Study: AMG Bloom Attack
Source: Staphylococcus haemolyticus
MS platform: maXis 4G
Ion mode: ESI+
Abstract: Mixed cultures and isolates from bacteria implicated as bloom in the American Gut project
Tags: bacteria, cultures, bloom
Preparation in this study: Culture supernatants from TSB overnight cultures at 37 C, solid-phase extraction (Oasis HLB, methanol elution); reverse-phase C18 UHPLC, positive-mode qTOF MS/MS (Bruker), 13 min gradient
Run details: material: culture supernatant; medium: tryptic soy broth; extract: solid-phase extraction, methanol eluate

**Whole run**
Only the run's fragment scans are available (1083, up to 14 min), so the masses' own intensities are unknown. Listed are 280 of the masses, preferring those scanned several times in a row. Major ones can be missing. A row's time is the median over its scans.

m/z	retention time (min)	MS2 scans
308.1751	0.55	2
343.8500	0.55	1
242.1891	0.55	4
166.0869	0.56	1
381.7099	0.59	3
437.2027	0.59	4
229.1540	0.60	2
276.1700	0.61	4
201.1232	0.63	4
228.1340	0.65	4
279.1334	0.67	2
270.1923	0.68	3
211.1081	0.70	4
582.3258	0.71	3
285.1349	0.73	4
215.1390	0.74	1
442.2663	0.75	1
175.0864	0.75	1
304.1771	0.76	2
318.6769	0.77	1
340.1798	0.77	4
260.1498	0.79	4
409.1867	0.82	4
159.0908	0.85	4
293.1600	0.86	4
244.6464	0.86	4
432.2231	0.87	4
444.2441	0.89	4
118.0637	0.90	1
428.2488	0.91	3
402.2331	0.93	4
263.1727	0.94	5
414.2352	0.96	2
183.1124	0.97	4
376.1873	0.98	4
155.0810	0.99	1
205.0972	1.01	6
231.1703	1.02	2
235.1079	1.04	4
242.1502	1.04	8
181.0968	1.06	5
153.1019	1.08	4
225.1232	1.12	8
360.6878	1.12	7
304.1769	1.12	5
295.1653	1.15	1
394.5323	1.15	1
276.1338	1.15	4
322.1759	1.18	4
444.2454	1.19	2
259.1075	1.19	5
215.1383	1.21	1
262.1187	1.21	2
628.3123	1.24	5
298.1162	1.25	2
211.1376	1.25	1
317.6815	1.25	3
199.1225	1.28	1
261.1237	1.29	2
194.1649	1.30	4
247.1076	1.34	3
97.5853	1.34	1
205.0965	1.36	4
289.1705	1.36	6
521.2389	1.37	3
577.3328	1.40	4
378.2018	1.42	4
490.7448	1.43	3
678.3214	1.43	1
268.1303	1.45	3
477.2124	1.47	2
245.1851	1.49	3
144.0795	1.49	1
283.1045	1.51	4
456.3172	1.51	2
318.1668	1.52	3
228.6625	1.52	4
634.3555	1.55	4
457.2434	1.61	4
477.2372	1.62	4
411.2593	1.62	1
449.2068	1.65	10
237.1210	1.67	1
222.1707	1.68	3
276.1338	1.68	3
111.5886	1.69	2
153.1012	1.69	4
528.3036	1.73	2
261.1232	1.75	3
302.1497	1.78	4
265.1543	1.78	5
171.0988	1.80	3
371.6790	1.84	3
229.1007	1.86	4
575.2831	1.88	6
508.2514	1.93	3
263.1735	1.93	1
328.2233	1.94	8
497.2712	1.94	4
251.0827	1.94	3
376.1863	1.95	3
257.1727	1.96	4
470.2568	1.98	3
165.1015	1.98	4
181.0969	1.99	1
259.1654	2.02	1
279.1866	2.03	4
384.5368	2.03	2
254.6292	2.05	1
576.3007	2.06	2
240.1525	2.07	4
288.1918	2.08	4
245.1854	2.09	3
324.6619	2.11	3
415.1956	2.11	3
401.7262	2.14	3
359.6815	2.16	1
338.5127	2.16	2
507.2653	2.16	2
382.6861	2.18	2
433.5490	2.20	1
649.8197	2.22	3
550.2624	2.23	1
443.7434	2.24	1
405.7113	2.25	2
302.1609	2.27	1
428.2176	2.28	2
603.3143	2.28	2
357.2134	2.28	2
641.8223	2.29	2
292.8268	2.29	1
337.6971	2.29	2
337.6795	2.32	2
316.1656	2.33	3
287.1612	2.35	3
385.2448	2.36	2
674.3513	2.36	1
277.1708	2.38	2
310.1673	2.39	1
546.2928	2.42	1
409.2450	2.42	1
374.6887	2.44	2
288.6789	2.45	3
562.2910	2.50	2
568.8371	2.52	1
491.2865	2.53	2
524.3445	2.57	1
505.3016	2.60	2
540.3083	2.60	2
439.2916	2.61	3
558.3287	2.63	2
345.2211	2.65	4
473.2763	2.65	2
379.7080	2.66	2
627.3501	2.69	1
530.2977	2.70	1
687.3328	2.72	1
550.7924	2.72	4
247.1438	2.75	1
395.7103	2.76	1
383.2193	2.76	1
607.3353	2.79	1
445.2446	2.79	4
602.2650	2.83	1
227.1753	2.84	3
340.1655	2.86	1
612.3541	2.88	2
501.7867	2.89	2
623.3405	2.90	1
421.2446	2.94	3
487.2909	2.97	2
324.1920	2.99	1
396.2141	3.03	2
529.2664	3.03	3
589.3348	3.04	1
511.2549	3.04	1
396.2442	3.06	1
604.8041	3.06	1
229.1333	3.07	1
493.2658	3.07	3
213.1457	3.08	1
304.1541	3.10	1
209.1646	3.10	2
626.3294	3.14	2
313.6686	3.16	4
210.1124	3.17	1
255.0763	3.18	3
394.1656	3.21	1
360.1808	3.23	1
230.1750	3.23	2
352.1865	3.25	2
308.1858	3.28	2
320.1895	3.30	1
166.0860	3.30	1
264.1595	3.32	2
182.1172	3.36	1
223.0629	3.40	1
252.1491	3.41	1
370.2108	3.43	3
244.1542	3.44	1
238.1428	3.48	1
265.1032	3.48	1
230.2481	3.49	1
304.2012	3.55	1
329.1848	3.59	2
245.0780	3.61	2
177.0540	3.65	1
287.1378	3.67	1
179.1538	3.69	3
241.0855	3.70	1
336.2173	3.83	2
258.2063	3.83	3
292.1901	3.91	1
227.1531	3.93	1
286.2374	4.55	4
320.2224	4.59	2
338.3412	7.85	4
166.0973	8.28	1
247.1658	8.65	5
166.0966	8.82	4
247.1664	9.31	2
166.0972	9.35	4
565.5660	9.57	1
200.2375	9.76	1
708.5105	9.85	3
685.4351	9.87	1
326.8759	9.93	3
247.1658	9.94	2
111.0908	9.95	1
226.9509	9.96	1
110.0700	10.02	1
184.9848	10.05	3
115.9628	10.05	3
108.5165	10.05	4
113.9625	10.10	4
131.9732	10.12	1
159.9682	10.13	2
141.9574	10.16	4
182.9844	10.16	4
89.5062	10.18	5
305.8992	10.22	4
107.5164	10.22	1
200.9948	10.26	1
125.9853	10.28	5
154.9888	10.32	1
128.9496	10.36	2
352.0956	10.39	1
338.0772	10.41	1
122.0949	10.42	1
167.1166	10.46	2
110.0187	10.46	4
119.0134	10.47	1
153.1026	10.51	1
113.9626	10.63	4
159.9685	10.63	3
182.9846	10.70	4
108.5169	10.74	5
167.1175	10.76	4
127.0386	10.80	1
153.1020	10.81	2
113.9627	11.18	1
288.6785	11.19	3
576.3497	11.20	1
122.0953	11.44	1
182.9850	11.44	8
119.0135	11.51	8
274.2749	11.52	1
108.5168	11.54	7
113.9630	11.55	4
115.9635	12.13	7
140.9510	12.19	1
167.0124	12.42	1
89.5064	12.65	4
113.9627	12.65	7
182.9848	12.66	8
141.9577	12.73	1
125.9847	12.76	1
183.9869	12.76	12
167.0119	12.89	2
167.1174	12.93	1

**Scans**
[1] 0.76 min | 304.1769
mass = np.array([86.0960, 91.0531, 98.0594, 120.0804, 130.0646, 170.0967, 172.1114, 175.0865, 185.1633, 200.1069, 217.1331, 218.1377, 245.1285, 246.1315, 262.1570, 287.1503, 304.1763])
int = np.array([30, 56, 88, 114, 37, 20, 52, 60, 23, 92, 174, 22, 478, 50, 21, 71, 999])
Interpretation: [M+H]+ of C15H21N5O2; probably N=C(N)NCCCC1NC(=O)C(Cc2ccccc2)NC1=O or a near isomer. Class: Carboxylic acids and derivatives.
Assigned peaks:
86.0960: C5H12N+
91.0531: C7H7+
98.0594: C5H8NO+
120.0804: C8H10N+
130.0646: C9H8N+
170.0967: C12H12N+
172.1114: C12H14N+
175.0865: C10H11N2O+
200.1069: C13H14NO+
217.1331: C13H17N2O+ loss of C2H5N3O
245.1285: C14H17N2O2+ loss of CH5N3
262.1570: C14H20N3O2+ loss of CH2N2
287.1503: C15H19N4O2+ loss of NH3
304.1763: precursor

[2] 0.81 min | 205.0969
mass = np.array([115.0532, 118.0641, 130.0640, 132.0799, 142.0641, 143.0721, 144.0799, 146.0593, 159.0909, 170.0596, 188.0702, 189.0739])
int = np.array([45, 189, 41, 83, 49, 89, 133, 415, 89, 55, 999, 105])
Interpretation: [M+H]+ of Tryptophan (C11H12N2O2); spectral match. C(N)(Cc1c[nH]c2ccccc12)C(=O)O The spectrum does not separate it from O=C(O)CNCc1c[nH]c2ccccc12. Compound class: Indoles and derivatives.
Assigned peaks:
115.0532: C9H7+ loss of C2H6N2O2
118.0641: C8H8N+ loss of C3H5NO2
130.0640: C9H8N+ loss of C2H5NO2
132.0799: C9H10N+ loss of C2H3NO2
142.0641: C10H8N+ loss of CH5NO2
144.0799: C10H10N+ loss of CH3NO2
146.0593: C9H8NO+ loss of C2H5NO
159.0909: C10H11N2+ loss of CH2O2
170.0596: C11H8NO+ loss of H2O + NH3
188.0702: C11H10NO2+ loss of NH3

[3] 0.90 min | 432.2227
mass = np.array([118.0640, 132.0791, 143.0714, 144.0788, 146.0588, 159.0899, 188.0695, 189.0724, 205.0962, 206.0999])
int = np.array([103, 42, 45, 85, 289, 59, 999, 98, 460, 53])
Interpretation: Tentatively CC(C)CC(NC(=O)C(N)CC(N)=O)C(=O)NC(Cc1c[nH]c2ccccc12)C(=O)O or a related isomer (C21H29N5O5, [M+H]+). Class: Polypeptides.
Assigned peaks:
118.0640: C8H8N+
132.0791: C9H10N+
143.0714: C7H11O3+
144.0788: C10H10N+
146.0588: C9H8NO+
159.0899: C10H11N2+
188.0695: C11H10NO2+
205.0962: C11H13N2O2+
Possible structures for C21H29N5O5 [M+H]+ (probability):
CC(C)CC(NC(=O)C(N)CC(N)=O)C(=O)NC(Cc1c[nH]c2ccccc12)C(=O)O (23%)
CCC(C)C(NC(=O)C(N)CC(N)=O)C(=O)NC(Cc1c[nH]c2ccccc12)C(=O)O (7%)
other (70%)

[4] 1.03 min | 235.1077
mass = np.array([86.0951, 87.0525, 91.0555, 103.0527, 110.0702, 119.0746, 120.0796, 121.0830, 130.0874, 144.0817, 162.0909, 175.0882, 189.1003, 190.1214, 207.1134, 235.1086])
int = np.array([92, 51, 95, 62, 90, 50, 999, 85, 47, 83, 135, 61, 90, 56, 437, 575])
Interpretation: [M+H]+ of C12H14N2O3; probably CYCLO(-PHE-SER), O=C1NC(Cc2ccccc2)C(=O)NC1CO or a near isomer. Class: Carboxylic acids and derivatives.
Assigned peaks:
91.0555: C7H7+
103.0527: C8H7+
120.0796: C8H10N+
130.0874: C6H12NO2+
144.0817: C10H10N+ loss of C2H5NO3
162.0909: C10H12NO+ loss of C2H3NO2
189.1003: C11H13N2O+ loss of CH2O2
207.1134: C11H15N2O2+ loss of CO
235.1086: precursor

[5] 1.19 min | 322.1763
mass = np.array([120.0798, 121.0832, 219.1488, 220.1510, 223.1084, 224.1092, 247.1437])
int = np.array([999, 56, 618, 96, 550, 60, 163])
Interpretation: [M+H]+ of C16H23N3O4; probably Val-Phe-Gly, CC(C)C(N)C(=O)NC(Cc1ccccc1)C(=O)NCC(=O)O or a near isomer. Class: Polypeptides.
Assigned peaks:
120.0798: C8H10N+
219.1488: C13H19N2O+
223.1084: C11H15N2O3+ loss of C5H9NO
247.1437: C14H19N2O2+ loss of C2H5NO2

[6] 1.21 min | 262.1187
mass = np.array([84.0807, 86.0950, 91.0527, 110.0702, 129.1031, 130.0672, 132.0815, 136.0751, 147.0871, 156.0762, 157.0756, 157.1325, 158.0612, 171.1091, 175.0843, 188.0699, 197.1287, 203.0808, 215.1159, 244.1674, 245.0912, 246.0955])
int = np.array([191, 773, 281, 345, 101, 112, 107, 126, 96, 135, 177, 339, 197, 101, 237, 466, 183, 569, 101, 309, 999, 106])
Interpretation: Tentatively Glycyl-tryptophan, NCC(=O)NC(Cc1c[nH]c2ccccc12)C(=O)O or a related isomer (C13H15N3O3, [M+H]+).
Assigned peaks:
84.0807: C5H10N+
86.0950: C5H12N+
91.0527: C7H7+
110.0702: C5H8N3+
132.0815: C9H10N+
136.0751: C8H10NO+
156.0762: C6H10N3O2+
157.0756: C10H9N2+
158.0612: C10H8NO+
175.0843: C10H11N2O+ loss of C3H5NO2
188.0699: C11H10NO2+ loss of C2H6N2O
203.0808: C11H11N2O2+ loss of C2H5NO
245.0912: C13H13N2O3+ loss of NH3
Possible structures for C13H15N3O3 [M+H]+ (probability):
Glycyl-tryptophan, NCC(=O)NC(Cc1c[nH]c2ccccc12)C(=O)O (25%)
Trp-gly, NC(Cc1c[nH]c2ccccc12)C(=O)NCC(=O)O (6%)
other (69%)

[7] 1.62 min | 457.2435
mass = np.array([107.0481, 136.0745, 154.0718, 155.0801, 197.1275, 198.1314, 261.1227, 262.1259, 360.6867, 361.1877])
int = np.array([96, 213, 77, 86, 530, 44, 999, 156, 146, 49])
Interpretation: Tentatively Mabetailiamide, CC(C)C1NC(=O)C2CCCN2C(=O)C(Cc2ccc(O)cc2)NC(=O)C2CCCN2C1=O or a related isomer (C24H32N4O5, [M+H]+). Class: Carboxylic acids and derivatives.
Assigned peaks:
107.0481: C7H7O+
136.0745: C8H10NO+
154.0718: C4H12NO5+
155.0801: C7H11N2O2+
197.1275: C10H17N2O2+
261.1227: C14H17N2O3+

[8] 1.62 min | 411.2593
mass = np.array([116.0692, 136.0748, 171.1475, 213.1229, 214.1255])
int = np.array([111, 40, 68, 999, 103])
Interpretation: [M+H]+ of C20H34N4O5; probably CC(C)C(N)C(=O)NC(C(=O)N1CCCC1C(=O)N1CCCC1C(=O)O)C(C)C or a near isomer. Class: Polypeptides.
Assigned peaks:
136.0748: C8H10NO+
171.1475: C9H19N2O+
213.1229: C10H17N2O3+

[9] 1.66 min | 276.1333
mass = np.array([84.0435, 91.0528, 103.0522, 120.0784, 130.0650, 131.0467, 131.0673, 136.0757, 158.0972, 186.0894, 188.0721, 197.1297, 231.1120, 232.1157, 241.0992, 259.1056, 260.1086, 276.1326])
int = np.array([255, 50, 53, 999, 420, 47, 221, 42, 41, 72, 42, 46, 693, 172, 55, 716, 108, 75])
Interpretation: [M+H]+ of C14H17N3O3; probably Cyclo(S-Phe-S-Gln), NC(=O)CCC1NC(=O)C(Cc2ccccc2)NC1=O or a near isomer. Class: Carboxylic acids and derivatives.
Assigned peaks:
84.0435: C4H6NO+
91.0528: C7H7+
130.0650: C9H8N+
136.0757: C8H10NO+
158.0972: C11H12N+
186.0894: C12H12NO+ loss of C2H6N2O2
188.0721: C11H10NO2+ loss of C3H8N2O
231.1120: C13H15N2O2+ loss of CH3NO
259.1056: C14H15N2O3+ loss of NH3
276.1326: precursor

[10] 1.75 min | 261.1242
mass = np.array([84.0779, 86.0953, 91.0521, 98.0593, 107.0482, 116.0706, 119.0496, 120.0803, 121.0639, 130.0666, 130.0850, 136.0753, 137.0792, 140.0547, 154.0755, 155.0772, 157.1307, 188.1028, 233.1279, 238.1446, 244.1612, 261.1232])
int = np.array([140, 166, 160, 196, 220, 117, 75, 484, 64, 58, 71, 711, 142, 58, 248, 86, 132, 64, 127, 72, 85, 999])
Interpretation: [M+H]+ of C14H16N2O3: cyclo(tyrosyl-prolyl), O=C1NC(Cc2ccc(O)cc2)C(=O)N2CCCC12, or an isomer much like it. Class: Carboxylic acids and derivatives.
Assigned peaks:
86.0953: C5H12N+
98.0593: C5H8NO+
107.0482: C7H7O+
116.0706: C5H10NO2+
119.0496: C8H7O+
120.0803: C8H10N+
121.0639: C8H9O+
130.0850: C6H12NO2+
136.0753: C8H10NO+
233.1279: C13H17N2O2+ loss of CO
261.1232: precursor
Possible structures for C14H16N2O3 [M+H]+ (probability):
cyclo(tyrosyl-prolyl), O=C1NC(Cc2ccc(O)cc2)C(=O)N2CCCC12 (42%)
O=C1NC2CCCN(C2=O)C1Cc1ccc(O)cc1 (7%)
other (51%)

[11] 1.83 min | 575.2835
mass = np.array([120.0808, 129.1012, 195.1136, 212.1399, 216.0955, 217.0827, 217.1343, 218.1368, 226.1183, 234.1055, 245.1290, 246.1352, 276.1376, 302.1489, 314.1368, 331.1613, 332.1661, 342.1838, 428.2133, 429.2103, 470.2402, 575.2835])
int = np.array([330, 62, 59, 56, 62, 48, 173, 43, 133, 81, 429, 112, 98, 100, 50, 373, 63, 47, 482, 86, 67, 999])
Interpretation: [M+H]+ of C27H38N6O8; probably NC(=O)CCC(NC(=O)C1CCCN1C(=O)C1CCCN1C(=O)C(N)Cc1ccccc1)C(=O)NC(CO)C(=O)O or a near isomer. Class: Polypeptides.
Assigned peaks:
120.0808: C8H10N+
129.1012: C6H13N2O+
195.1136: C10H15N2O2+
212.1399: C10H18N3O2+
217.1343: C13H17N2O+
226.1183: C10H16N3O3+
245.1290: C14H17N2O2+
276.1376: C19H18NO+
302.1489: C16H20N3O3+
470.2402: C24H32N5O5+

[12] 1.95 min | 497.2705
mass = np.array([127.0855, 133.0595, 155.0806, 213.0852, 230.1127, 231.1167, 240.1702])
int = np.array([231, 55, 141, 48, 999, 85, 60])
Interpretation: Tentatively CCC(C)C(NC(=O)C1CCCN1C(=O)CN)C(=O)N1CCCC1C(=O)NC(CC(N)=O)C(=O)O or a related isomer (C22H36N6O7, [M+H]+). Class: Polypeptides.
Assigned peaks:
127.0855: C6H11N2O+
133.0595: C4H9N2O3+
155.0806: C7H11N2O2+
230.1127: C9H16N3O4+
240.1702: C12H22N3O2+

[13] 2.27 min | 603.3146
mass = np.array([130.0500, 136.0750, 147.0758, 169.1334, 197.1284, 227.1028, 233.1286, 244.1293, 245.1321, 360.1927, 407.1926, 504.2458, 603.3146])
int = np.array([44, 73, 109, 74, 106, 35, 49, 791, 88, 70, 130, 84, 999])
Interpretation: [M+H]+ of C29H42N6O8; probably CC(C)C(N)C(=O)N1CCCC1C(=O)NC(Cc1ccc(O)cc1)C(=O)N1CCCC1C(=O)NC(CCC(N)=O)C(=O)O or a near isomer. Class: Polypeptides.
Assigned peaks:
130.0500: C5H8NO3+
136.0750: C8H10NO+
147.0758: C5H11N2O3+
169.1334: C9H17N2O+
197.1284: C10H17N2O2+
233.1286: C13H17N2O2+
244.1293: C10H18N3O4+
504.2458: C24H34N5O7+ loss of C5H9NO
603.3146: precursor

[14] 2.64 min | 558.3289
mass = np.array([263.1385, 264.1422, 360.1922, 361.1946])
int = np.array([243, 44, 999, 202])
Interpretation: [M+H]+ of C29H43N5O6; probably CC(C)C(N)C(=O)NC(C(=O)N1CCCC1C(=O)N1CCCC1C(=O)NC(Cc1ccccc1)C(=O)O)C(C)C or a near isomer. Class: Polypeptides.
Assigned peaks:
263.1385: C14H19N2O3+
360.1922: C19H26N3O4+

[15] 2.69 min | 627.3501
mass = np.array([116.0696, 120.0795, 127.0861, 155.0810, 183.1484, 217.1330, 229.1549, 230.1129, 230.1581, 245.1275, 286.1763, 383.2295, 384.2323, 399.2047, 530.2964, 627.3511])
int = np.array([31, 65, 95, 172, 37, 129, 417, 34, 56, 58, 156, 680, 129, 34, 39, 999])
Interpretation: [M+H]+ of C32H46N6O7; probably Isoleucine, L-prolyl-phenylalanyl-prolylglycyl-prolyl-, CCC(C)C(NC(=O)C1CCCN1C(=O)CNC(=O)C1CCCN1C(=O)C(Cc1ccccc1)NC(=O)C1CCCN1)C(=O)O or a near isomer. Class: Polypeptides.
Assigned peaks:
116.0696: C5H10NO2+
120.0795: C8H10N+
127.0861: C6H11N2O+
155.0810: C7H11N2O2+
183.1484: C10H19N2O+
217.1330: C13H17N2O+
229.1549: C11H21N2O3+
230.1129: C9H16N3O4+
245.1275: C14H17N2O2+
286.1763: C13H24N3O4+
399.2047: C21H27N4O4+
530.2964: C27H40N5O6+ loss of C5H7NO
627.3511: precursor

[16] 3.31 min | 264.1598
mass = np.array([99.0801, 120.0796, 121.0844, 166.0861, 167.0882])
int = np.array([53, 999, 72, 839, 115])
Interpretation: [M+H]+, C15H21NO3, CCCCCC(=O)NC(Cc1ccccc1)C(=O)O, Phe-C6:0 [level 2].
Assigned peaks:
99.0801: C6H11O+ from *C(=O)CCCCC
120.0796: C8H10N+ phenylalanine immonium
166.0861: C9H12NO2+ from *NC(Cc1ccccc1)C(=O)O

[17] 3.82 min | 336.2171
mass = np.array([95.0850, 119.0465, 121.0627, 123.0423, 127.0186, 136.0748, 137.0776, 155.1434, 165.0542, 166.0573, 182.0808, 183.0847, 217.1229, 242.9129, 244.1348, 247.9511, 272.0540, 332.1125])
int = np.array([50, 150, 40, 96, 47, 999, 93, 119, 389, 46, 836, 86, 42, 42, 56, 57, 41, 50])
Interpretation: C19H29NO4, [M+H]+: C10:0 N-Acyl Tyrosine or an isomer (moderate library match). CCCCCCCCCC(=O)NC(Cc1ccc(O)cc1)C(=O)O. Compound class: Organic acids and derivatives > Carboxylic acids and derivatives.
Assigned peaks:
95.0850: C7H11+
123.0423: C7H7O2+
136.0748: C8H10NO+
155.1434: C10H19O+
165.0542: C9H9O3+
182.0808: C9H12NO3+

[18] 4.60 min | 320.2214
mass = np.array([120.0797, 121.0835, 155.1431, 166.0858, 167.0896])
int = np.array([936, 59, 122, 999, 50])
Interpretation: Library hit: Phe-C10:0; C19H29NO3; [M+H]+; C(CCCC)CCCCC(=O)NC(Cc1ccccc1)C(=O)O.
Assigned peaks:
120.0797: C8H10N+ phenylalanine immonium
155.1431: C10H19O+ from *C(=O)CCCCCCCCC
166.0858: C9H12NO2+ from *NC(Cc1ccccc1)C(=O)O

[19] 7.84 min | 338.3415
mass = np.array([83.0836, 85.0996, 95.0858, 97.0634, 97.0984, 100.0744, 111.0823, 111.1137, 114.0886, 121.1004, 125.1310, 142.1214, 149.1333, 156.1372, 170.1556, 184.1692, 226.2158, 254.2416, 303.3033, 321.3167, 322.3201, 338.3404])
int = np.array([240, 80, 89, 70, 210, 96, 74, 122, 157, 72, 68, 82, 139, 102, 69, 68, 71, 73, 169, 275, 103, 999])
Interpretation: Likely the lipid FA 22:1 amide (C22H43NO, [M+H]+).

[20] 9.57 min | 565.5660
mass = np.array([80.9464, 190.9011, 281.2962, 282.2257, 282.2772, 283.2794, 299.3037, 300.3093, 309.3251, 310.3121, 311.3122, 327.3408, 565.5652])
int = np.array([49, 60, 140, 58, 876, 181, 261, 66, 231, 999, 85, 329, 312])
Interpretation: [M+H]+ of C36H72N2O2; probably N-[2-(hexadecanoylamino)ethyl]octadecanamide, CCCCCCCCCCCCCCCCCC(=O)NCCNC(=O)CCCCCCCCCCCCCCC or a near isomer.
Assigned peaks:
281.2962: C18H37N2+
282.2772: C18H36NO+
299.3037: C18H39N2O+
309.3251: C20H41N2+
310.3121: C20H40NO+
565.5652: precursor

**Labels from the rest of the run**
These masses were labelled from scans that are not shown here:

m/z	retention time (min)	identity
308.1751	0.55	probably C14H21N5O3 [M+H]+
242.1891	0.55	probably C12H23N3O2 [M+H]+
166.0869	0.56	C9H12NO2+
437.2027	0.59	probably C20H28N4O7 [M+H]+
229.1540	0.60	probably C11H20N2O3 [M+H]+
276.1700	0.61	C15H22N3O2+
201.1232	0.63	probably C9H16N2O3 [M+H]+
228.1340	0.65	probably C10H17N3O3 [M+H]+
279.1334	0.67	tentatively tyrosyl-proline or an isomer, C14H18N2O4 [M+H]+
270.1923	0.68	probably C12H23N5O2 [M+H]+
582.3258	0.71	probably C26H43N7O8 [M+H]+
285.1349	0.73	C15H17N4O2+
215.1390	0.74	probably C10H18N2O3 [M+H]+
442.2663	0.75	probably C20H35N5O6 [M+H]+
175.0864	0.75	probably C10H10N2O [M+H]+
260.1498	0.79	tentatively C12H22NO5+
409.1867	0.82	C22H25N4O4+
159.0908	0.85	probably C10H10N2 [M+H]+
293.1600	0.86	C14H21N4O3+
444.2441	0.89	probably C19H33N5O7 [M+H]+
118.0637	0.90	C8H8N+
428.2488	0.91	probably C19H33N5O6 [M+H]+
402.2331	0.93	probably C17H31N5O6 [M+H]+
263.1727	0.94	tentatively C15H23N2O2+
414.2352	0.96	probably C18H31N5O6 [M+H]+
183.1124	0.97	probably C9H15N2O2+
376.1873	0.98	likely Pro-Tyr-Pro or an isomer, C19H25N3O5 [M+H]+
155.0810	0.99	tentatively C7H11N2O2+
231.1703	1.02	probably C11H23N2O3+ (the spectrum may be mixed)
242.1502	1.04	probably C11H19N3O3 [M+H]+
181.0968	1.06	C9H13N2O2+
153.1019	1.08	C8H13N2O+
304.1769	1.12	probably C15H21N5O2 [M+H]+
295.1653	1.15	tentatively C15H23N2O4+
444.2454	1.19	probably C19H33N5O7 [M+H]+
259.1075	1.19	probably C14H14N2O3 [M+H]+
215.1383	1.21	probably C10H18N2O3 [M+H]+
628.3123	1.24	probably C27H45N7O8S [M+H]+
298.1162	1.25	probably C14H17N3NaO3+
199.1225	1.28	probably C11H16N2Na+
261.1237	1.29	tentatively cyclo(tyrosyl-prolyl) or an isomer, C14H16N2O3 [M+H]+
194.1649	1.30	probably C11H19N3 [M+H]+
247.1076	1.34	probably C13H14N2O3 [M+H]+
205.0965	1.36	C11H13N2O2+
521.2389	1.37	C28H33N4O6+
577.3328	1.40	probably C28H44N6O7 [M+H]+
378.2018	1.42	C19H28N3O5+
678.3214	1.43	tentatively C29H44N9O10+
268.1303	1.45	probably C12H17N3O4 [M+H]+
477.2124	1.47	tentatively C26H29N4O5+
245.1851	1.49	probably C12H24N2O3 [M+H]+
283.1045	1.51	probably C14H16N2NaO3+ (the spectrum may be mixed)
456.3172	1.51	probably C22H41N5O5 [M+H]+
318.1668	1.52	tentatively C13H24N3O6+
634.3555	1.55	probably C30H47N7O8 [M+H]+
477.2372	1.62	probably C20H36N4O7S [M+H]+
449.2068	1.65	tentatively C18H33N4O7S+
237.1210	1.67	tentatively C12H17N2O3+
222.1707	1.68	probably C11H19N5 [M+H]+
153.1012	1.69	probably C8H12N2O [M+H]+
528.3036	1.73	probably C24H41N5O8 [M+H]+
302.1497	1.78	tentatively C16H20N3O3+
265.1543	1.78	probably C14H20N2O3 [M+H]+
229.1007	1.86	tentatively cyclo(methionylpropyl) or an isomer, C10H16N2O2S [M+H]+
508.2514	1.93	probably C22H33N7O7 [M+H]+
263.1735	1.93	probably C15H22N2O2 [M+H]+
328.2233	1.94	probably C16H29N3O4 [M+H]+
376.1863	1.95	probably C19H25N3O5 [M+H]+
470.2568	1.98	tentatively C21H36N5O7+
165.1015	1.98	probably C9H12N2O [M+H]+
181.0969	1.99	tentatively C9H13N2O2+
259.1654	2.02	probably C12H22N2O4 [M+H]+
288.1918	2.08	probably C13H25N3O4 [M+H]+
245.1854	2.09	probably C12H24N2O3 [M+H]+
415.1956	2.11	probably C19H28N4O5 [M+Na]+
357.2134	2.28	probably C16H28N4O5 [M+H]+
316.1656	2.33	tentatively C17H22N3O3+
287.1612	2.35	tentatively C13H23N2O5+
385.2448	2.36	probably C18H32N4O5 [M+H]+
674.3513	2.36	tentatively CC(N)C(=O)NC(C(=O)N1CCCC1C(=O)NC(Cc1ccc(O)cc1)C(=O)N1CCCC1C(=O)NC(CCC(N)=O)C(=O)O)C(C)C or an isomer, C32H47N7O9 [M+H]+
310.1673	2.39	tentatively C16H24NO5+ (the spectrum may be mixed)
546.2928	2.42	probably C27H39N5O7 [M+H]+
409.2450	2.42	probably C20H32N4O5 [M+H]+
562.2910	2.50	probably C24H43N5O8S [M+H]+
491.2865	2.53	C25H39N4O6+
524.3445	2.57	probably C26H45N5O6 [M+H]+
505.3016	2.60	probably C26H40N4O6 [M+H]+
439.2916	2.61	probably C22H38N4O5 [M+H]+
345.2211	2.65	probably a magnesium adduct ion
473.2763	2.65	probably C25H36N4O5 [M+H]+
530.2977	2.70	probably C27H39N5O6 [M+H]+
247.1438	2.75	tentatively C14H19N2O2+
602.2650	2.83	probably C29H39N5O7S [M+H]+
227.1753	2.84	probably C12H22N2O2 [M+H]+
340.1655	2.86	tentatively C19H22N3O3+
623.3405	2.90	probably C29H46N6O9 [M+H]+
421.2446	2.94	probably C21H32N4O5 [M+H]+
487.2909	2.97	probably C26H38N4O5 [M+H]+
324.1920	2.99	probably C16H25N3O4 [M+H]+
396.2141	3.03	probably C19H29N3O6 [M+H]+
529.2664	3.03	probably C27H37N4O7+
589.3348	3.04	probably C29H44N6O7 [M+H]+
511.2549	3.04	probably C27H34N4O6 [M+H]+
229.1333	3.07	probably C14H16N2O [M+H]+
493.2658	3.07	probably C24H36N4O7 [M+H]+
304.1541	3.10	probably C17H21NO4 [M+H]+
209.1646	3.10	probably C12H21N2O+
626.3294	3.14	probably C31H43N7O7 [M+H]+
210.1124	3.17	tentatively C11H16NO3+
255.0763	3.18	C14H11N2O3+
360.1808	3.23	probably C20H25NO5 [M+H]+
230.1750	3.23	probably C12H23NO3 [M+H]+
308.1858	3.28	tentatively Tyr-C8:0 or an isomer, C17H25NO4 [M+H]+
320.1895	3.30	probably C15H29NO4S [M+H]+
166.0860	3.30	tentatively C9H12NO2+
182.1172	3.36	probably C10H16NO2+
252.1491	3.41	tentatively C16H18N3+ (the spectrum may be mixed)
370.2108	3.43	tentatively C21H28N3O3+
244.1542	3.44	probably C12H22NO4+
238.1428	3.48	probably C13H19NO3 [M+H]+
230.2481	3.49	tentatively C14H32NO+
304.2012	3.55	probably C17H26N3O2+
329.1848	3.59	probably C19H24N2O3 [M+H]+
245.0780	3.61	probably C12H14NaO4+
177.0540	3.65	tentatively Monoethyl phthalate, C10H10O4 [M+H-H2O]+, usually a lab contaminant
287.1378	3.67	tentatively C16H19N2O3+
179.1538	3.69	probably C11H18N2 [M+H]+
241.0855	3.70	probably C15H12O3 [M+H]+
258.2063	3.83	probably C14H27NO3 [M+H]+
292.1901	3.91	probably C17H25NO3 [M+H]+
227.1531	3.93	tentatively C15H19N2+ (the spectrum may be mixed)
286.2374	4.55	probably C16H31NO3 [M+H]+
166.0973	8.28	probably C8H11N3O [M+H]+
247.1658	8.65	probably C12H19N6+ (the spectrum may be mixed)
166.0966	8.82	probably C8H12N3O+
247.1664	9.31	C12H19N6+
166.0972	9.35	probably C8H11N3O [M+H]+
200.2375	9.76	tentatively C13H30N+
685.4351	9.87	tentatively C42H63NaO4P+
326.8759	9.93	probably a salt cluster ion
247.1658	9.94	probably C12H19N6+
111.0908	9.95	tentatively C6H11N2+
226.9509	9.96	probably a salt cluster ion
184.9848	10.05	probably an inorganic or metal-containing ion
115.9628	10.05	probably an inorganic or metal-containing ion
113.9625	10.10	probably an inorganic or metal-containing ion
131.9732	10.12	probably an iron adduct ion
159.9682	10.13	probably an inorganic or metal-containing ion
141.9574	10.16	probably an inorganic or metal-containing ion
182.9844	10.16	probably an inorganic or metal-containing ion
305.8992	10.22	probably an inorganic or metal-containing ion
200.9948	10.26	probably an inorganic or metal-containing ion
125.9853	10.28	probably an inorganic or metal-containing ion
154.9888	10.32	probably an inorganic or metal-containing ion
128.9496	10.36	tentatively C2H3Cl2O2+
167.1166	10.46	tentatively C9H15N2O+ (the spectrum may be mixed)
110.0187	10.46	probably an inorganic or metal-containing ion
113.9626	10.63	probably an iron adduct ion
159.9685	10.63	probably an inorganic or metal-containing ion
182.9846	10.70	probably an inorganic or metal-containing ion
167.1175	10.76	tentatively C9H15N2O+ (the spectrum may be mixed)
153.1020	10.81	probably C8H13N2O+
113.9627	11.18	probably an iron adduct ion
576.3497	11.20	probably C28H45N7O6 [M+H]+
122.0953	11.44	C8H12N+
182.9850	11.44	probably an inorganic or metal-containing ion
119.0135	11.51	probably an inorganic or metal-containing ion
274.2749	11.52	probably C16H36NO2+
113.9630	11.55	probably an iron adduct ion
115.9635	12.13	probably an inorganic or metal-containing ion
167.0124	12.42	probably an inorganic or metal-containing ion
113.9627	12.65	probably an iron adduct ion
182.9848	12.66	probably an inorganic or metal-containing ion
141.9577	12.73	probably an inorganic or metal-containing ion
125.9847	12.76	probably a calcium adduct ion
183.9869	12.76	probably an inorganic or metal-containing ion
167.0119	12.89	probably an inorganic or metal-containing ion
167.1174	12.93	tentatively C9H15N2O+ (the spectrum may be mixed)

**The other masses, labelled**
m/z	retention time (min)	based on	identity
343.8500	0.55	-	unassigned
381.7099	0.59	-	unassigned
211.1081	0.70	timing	probably [M+H-NH3]+ of the molecule that gives 228.1340 (C10H17N3O3)
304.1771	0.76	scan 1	likely N=C(N)NCCCC1NC(=O)C(Cc2ccccc2)NC1=O or an isomer, C15H21N5O2 [M+H]+
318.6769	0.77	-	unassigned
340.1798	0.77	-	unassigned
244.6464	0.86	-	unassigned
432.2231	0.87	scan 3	tentatively CC(C)CC(NC(=O)C(N)CC(N)=O)C(=O)NC(Cc1c[nH]c2ccccc12)C(=O)O or an isomer, C21H29N5O5 [M+H]+
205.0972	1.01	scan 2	putatively Tryptophan or an isomer, C11H12N2O2 [M+H]+
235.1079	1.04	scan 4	likely CYCLO(-PHE-SER) or an isomer, C12H14N2O3 [M+H]+
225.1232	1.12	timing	probably [M+H-NH3]+ of the molecule that gives 242.1502 (C11H19N3O3)
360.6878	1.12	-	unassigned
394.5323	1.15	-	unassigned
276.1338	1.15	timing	probably [M+NH4]+ of the molecule that gives 259.1075 (C14H14N2O3)
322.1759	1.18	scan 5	likely Val-Phe-Gly or an isomer, C16H23N3O4 [M+H]+
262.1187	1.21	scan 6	tentatively Glycyl-tryptophan or an isomer, C13H15N3O3 [M+H]+
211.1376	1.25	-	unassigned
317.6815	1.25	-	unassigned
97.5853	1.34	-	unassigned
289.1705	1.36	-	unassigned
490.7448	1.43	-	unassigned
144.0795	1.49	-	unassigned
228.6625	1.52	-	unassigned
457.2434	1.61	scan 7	tentatively Mabetailiamide or an isomer, C24H32N4O5 [M+H]+
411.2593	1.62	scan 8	likely CC(C)C(N)C(=O)NC(C(=O)N1CCCC1C(=O)N1CCCC1C(=O)O)C(C)C or an isomer, C20H34N4O5 [M+H]+
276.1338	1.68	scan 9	likely Cyclo(S-Phe-S-Gln) or an isomer, C14H17N3O3 [M+H]+
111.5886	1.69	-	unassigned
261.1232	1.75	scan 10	cyclo(tyrosyl-prolyl) or an isomer, C14H16N2O3 [M+H]+
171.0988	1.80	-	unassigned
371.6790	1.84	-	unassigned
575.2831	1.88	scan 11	likely NC(=O)CCC(NC(=O)C1CCCN1C(=O)C1CCCN1C(=O)C(N)Cc1ccccc1)C(=O)NC(CO)C(=O)O or an isomer, C27H38N6O8 [M+H]+
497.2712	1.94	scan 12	tentatively CCC(C)C(NC(=O)C1CCCN1C(=O)CN)C(=O)N1CCCC1C(=O)NC(CC(N)=O)C(=O)O or an isomer, C22H36N6O7 [M+H]+
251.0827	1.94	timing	probably [M+Na]+ of the molecule that gives 229.1007 (tentatively cyclo(methionylpropyl) or an isomer)
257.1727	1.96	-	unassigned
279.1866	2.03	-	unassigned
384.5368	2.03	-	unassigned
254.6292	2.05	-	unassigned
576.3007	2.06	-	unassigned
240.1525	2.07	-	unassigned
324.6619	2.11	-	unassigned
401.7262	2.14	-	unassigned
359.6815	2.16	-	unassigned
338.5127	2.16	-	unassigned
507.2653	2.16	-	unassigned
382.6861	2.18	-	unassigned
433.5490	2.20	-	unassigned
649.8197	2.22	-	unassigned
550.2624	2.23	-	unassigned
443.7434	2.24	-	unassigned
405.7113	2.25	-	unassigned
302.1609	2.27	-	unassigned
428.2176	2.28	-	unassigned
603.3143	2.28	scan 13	likely CC(C)C(N)C(=O)N1CCCC1C(=O)NC(Cc1ccc(O)cc1)C(=O)N1CCCC1C(=O)NC(CCC(N)=O)C(=O)O or an isomer, C29H42N6O8 [M+H]+
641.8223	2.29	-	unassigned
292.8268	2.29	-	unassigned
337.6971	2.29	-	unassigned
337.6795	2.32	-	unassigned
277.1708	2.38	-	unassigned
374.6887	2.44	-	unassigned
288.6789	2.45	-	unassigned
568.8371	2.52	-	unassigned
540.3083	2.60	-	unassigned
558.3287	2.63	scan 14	likely CC(C)C(N)C(=O)NC(C(=O)N1CCCC1C(=O)N1CCCC1C(=O)NC(Cc1ccccc1)C(=O)O)C(C)C or an isomer, C29H43N5O6 [M+H]+
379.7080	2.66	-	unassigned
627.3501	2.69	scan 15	likely Isoleucine, L-prolyl-phenylalanyl-prolylglycyl-prolyl- or an isomer, C32H46N6O7 [M+H]+
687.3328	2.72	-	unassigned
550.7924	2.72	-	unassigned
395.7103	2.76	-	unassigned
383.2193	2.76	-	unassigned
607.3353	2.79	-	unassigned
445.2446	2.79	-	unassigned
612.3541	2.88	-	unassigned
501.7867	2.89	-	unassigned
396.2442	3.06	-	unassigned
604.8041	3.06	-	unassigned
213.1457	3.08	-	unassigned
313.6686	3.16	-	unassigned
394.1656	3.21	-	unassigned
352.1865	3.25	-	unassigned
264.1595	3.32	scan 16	putatively Phe-C6:0, C15H21NO3 [M+H]+
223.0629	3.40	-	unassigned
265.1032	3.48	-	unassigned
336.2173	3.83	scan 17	tentatively C10:0 N-Acyl Tyrosine or an isomer, C19H29NO4 [M+H]+
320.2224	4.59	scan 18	putatively Phe-C10:0, C19H29NO3 [M+H]+
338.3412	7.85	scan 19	likely FA 22:1 amide, C22H43NO [M+H]+, usually a lab contaminant
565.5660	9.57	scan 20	likely N-[2-(hexadecanoylamino)ethyl]octadecanamide or an isomer, C36H72N2O2 [M+H]+, usually a lab contaminant
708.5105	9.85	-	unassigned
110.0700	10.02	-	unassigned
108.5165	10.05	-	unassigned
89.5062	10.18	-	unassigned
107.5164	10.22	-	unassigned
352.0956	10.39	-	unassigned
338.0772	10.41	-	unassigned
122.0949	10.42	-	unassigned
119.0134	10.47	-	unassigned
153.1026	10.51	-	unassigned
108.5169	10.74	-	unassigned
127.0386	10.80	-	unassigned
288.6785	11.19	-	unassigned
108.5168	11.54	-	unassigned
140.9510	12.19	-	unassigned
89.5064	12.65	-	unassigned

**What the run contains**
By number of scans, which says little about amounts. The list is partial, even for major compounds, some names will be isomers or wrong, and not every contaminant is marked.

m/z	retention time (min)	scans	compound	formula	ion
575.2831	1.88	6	likely NC(=O)CCC(NC(=O)C1CCCN1C(=O)C1CCCN1C(=O)C(N)Cc1ccccc1)C(=O)NC(CO)C(=O)O or an isomer	C27H38N6O8	[M+H]+
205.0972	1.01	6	putatively Tryptophan or an isomer	C11H12N2O2	[M+H]+
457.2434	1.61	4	tentatively Mabetailiamide or an isomer	C24H32N4O5	[M+H]+
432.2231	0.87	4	tentatively CC(C)CC(NC(=O)C(N)CC(N)=O)C(=O)NC(Cc1c[nH]c2ccccc12)C(=O)O or an isomer	C21H29N5O5	[M+H]+
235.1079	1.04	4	likely CYCLO(-PHE-SER) or an isomer	C12H14N2O3	[M+H]+
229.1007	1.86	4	tentatively cyclo(methionylpropyl) or an isomer	C10H16N2O2S	[M+H]+
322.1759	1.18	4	likely Val-Phe-Gly or an isomer	C16H23N3O4	[M+H]+
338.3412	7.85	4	likely FA 22:1 amide, usually a lab contaminant	C22H43NO	[M+H]+
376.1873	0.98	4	likely Pro-Tyr-Pro or an isomer	C19H25N3O5	[M+H]+
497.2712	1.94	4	tentatively CCC(C)C(NC(=O)C1CCCN1C(=O)CN)C(=O)N1CCCC1C(=O)NC(CC(N)=O)C(=O)O or an isomer	C22H36N6O7	[M+H]+
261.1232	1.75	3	cyclo(tyrosyl-prolyl) or an isomer	C14H16N2O3	[M+H]+
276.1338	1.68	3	likely Cyclo(S-Phe-S-Gln) or an isomer	C14H17N3O3	[M+H]+
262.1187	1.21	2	tentatively Glycyl-tryptophan or an isomer	C13H15N3O3	[M+H]+
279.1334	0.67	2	tentatively tyrosyl-proline or an isomer	C14H18N2O4	[M+H]+
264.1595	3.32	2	putatively Phe-C6:0	C15H21NO3	[M+H]+
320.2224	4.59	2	putatively Phe-C10:0	C19H29NO3	[M+H]+
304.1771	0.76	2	likely N=C(N)NCCCC1NC(=O)C(Cc2ccccc2)NC1=O or an isomer	C15H21N5O2	[M+H]+
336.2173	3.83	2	tentatively C10:0 N-Acyl Tyrosine or an isomer	C19H29NO4	[M+H]+
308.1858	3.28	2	tentatively Tyr-C8:0 or an isomer	C17H25NO4	[M+H]+
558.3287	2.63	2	likely CC(C)C(N)C(=O)NC(C(=O)N1CCCC1C(=O)N1CCCC1C(=O)NC(Cc1ccccc1)C(=O)O)C(C)C or an isomer	C29H43N5O6	[M+H]+
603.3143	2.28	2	likely CC(C)C(N)C(=O)N1CCCC1C(=O)NC(Cc1ccc(O)cc1)C(=O)N1CCCC1C(=O)NC(CCC(N)=O)C(=O)O or an isomer	C29H42N6O8	[M+H]+
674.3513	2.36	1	tentatively CC(N)C(=O)NC(C(=O)N1CCCC1C(=O)NC(Cc1ccc(O)cc1)C(=O)N1CCCC1C(=O)NC(CCC(N)=O)C(=O)O)C(C)C or an isomer	C32H47N7O9	[M+H]+
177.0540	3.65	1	tentatively Monoethyl phthalate, usually a lab contaminant	C10H10O4	[M+H-H2O]+
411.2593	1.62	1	likely CC(C)C(N)C(=O)NC(C(=O)N1CCCC1C(=O)N1CCCC1C(=O)O)C(C)C or an isomer	C20H34N4O5	[M+H]+
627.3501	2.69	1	likely Isoleucine, L-prolyl-phenylalanyl-prolylglycyl-prolyl- or an isomer	C32H46N6O7	[M+H]+
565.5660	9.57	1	likely N-[2-(hexadecanoylamino)ethyl]octadecanamide or an isomer, usually a lab contaminant	C36H72N2O2	[M+H]+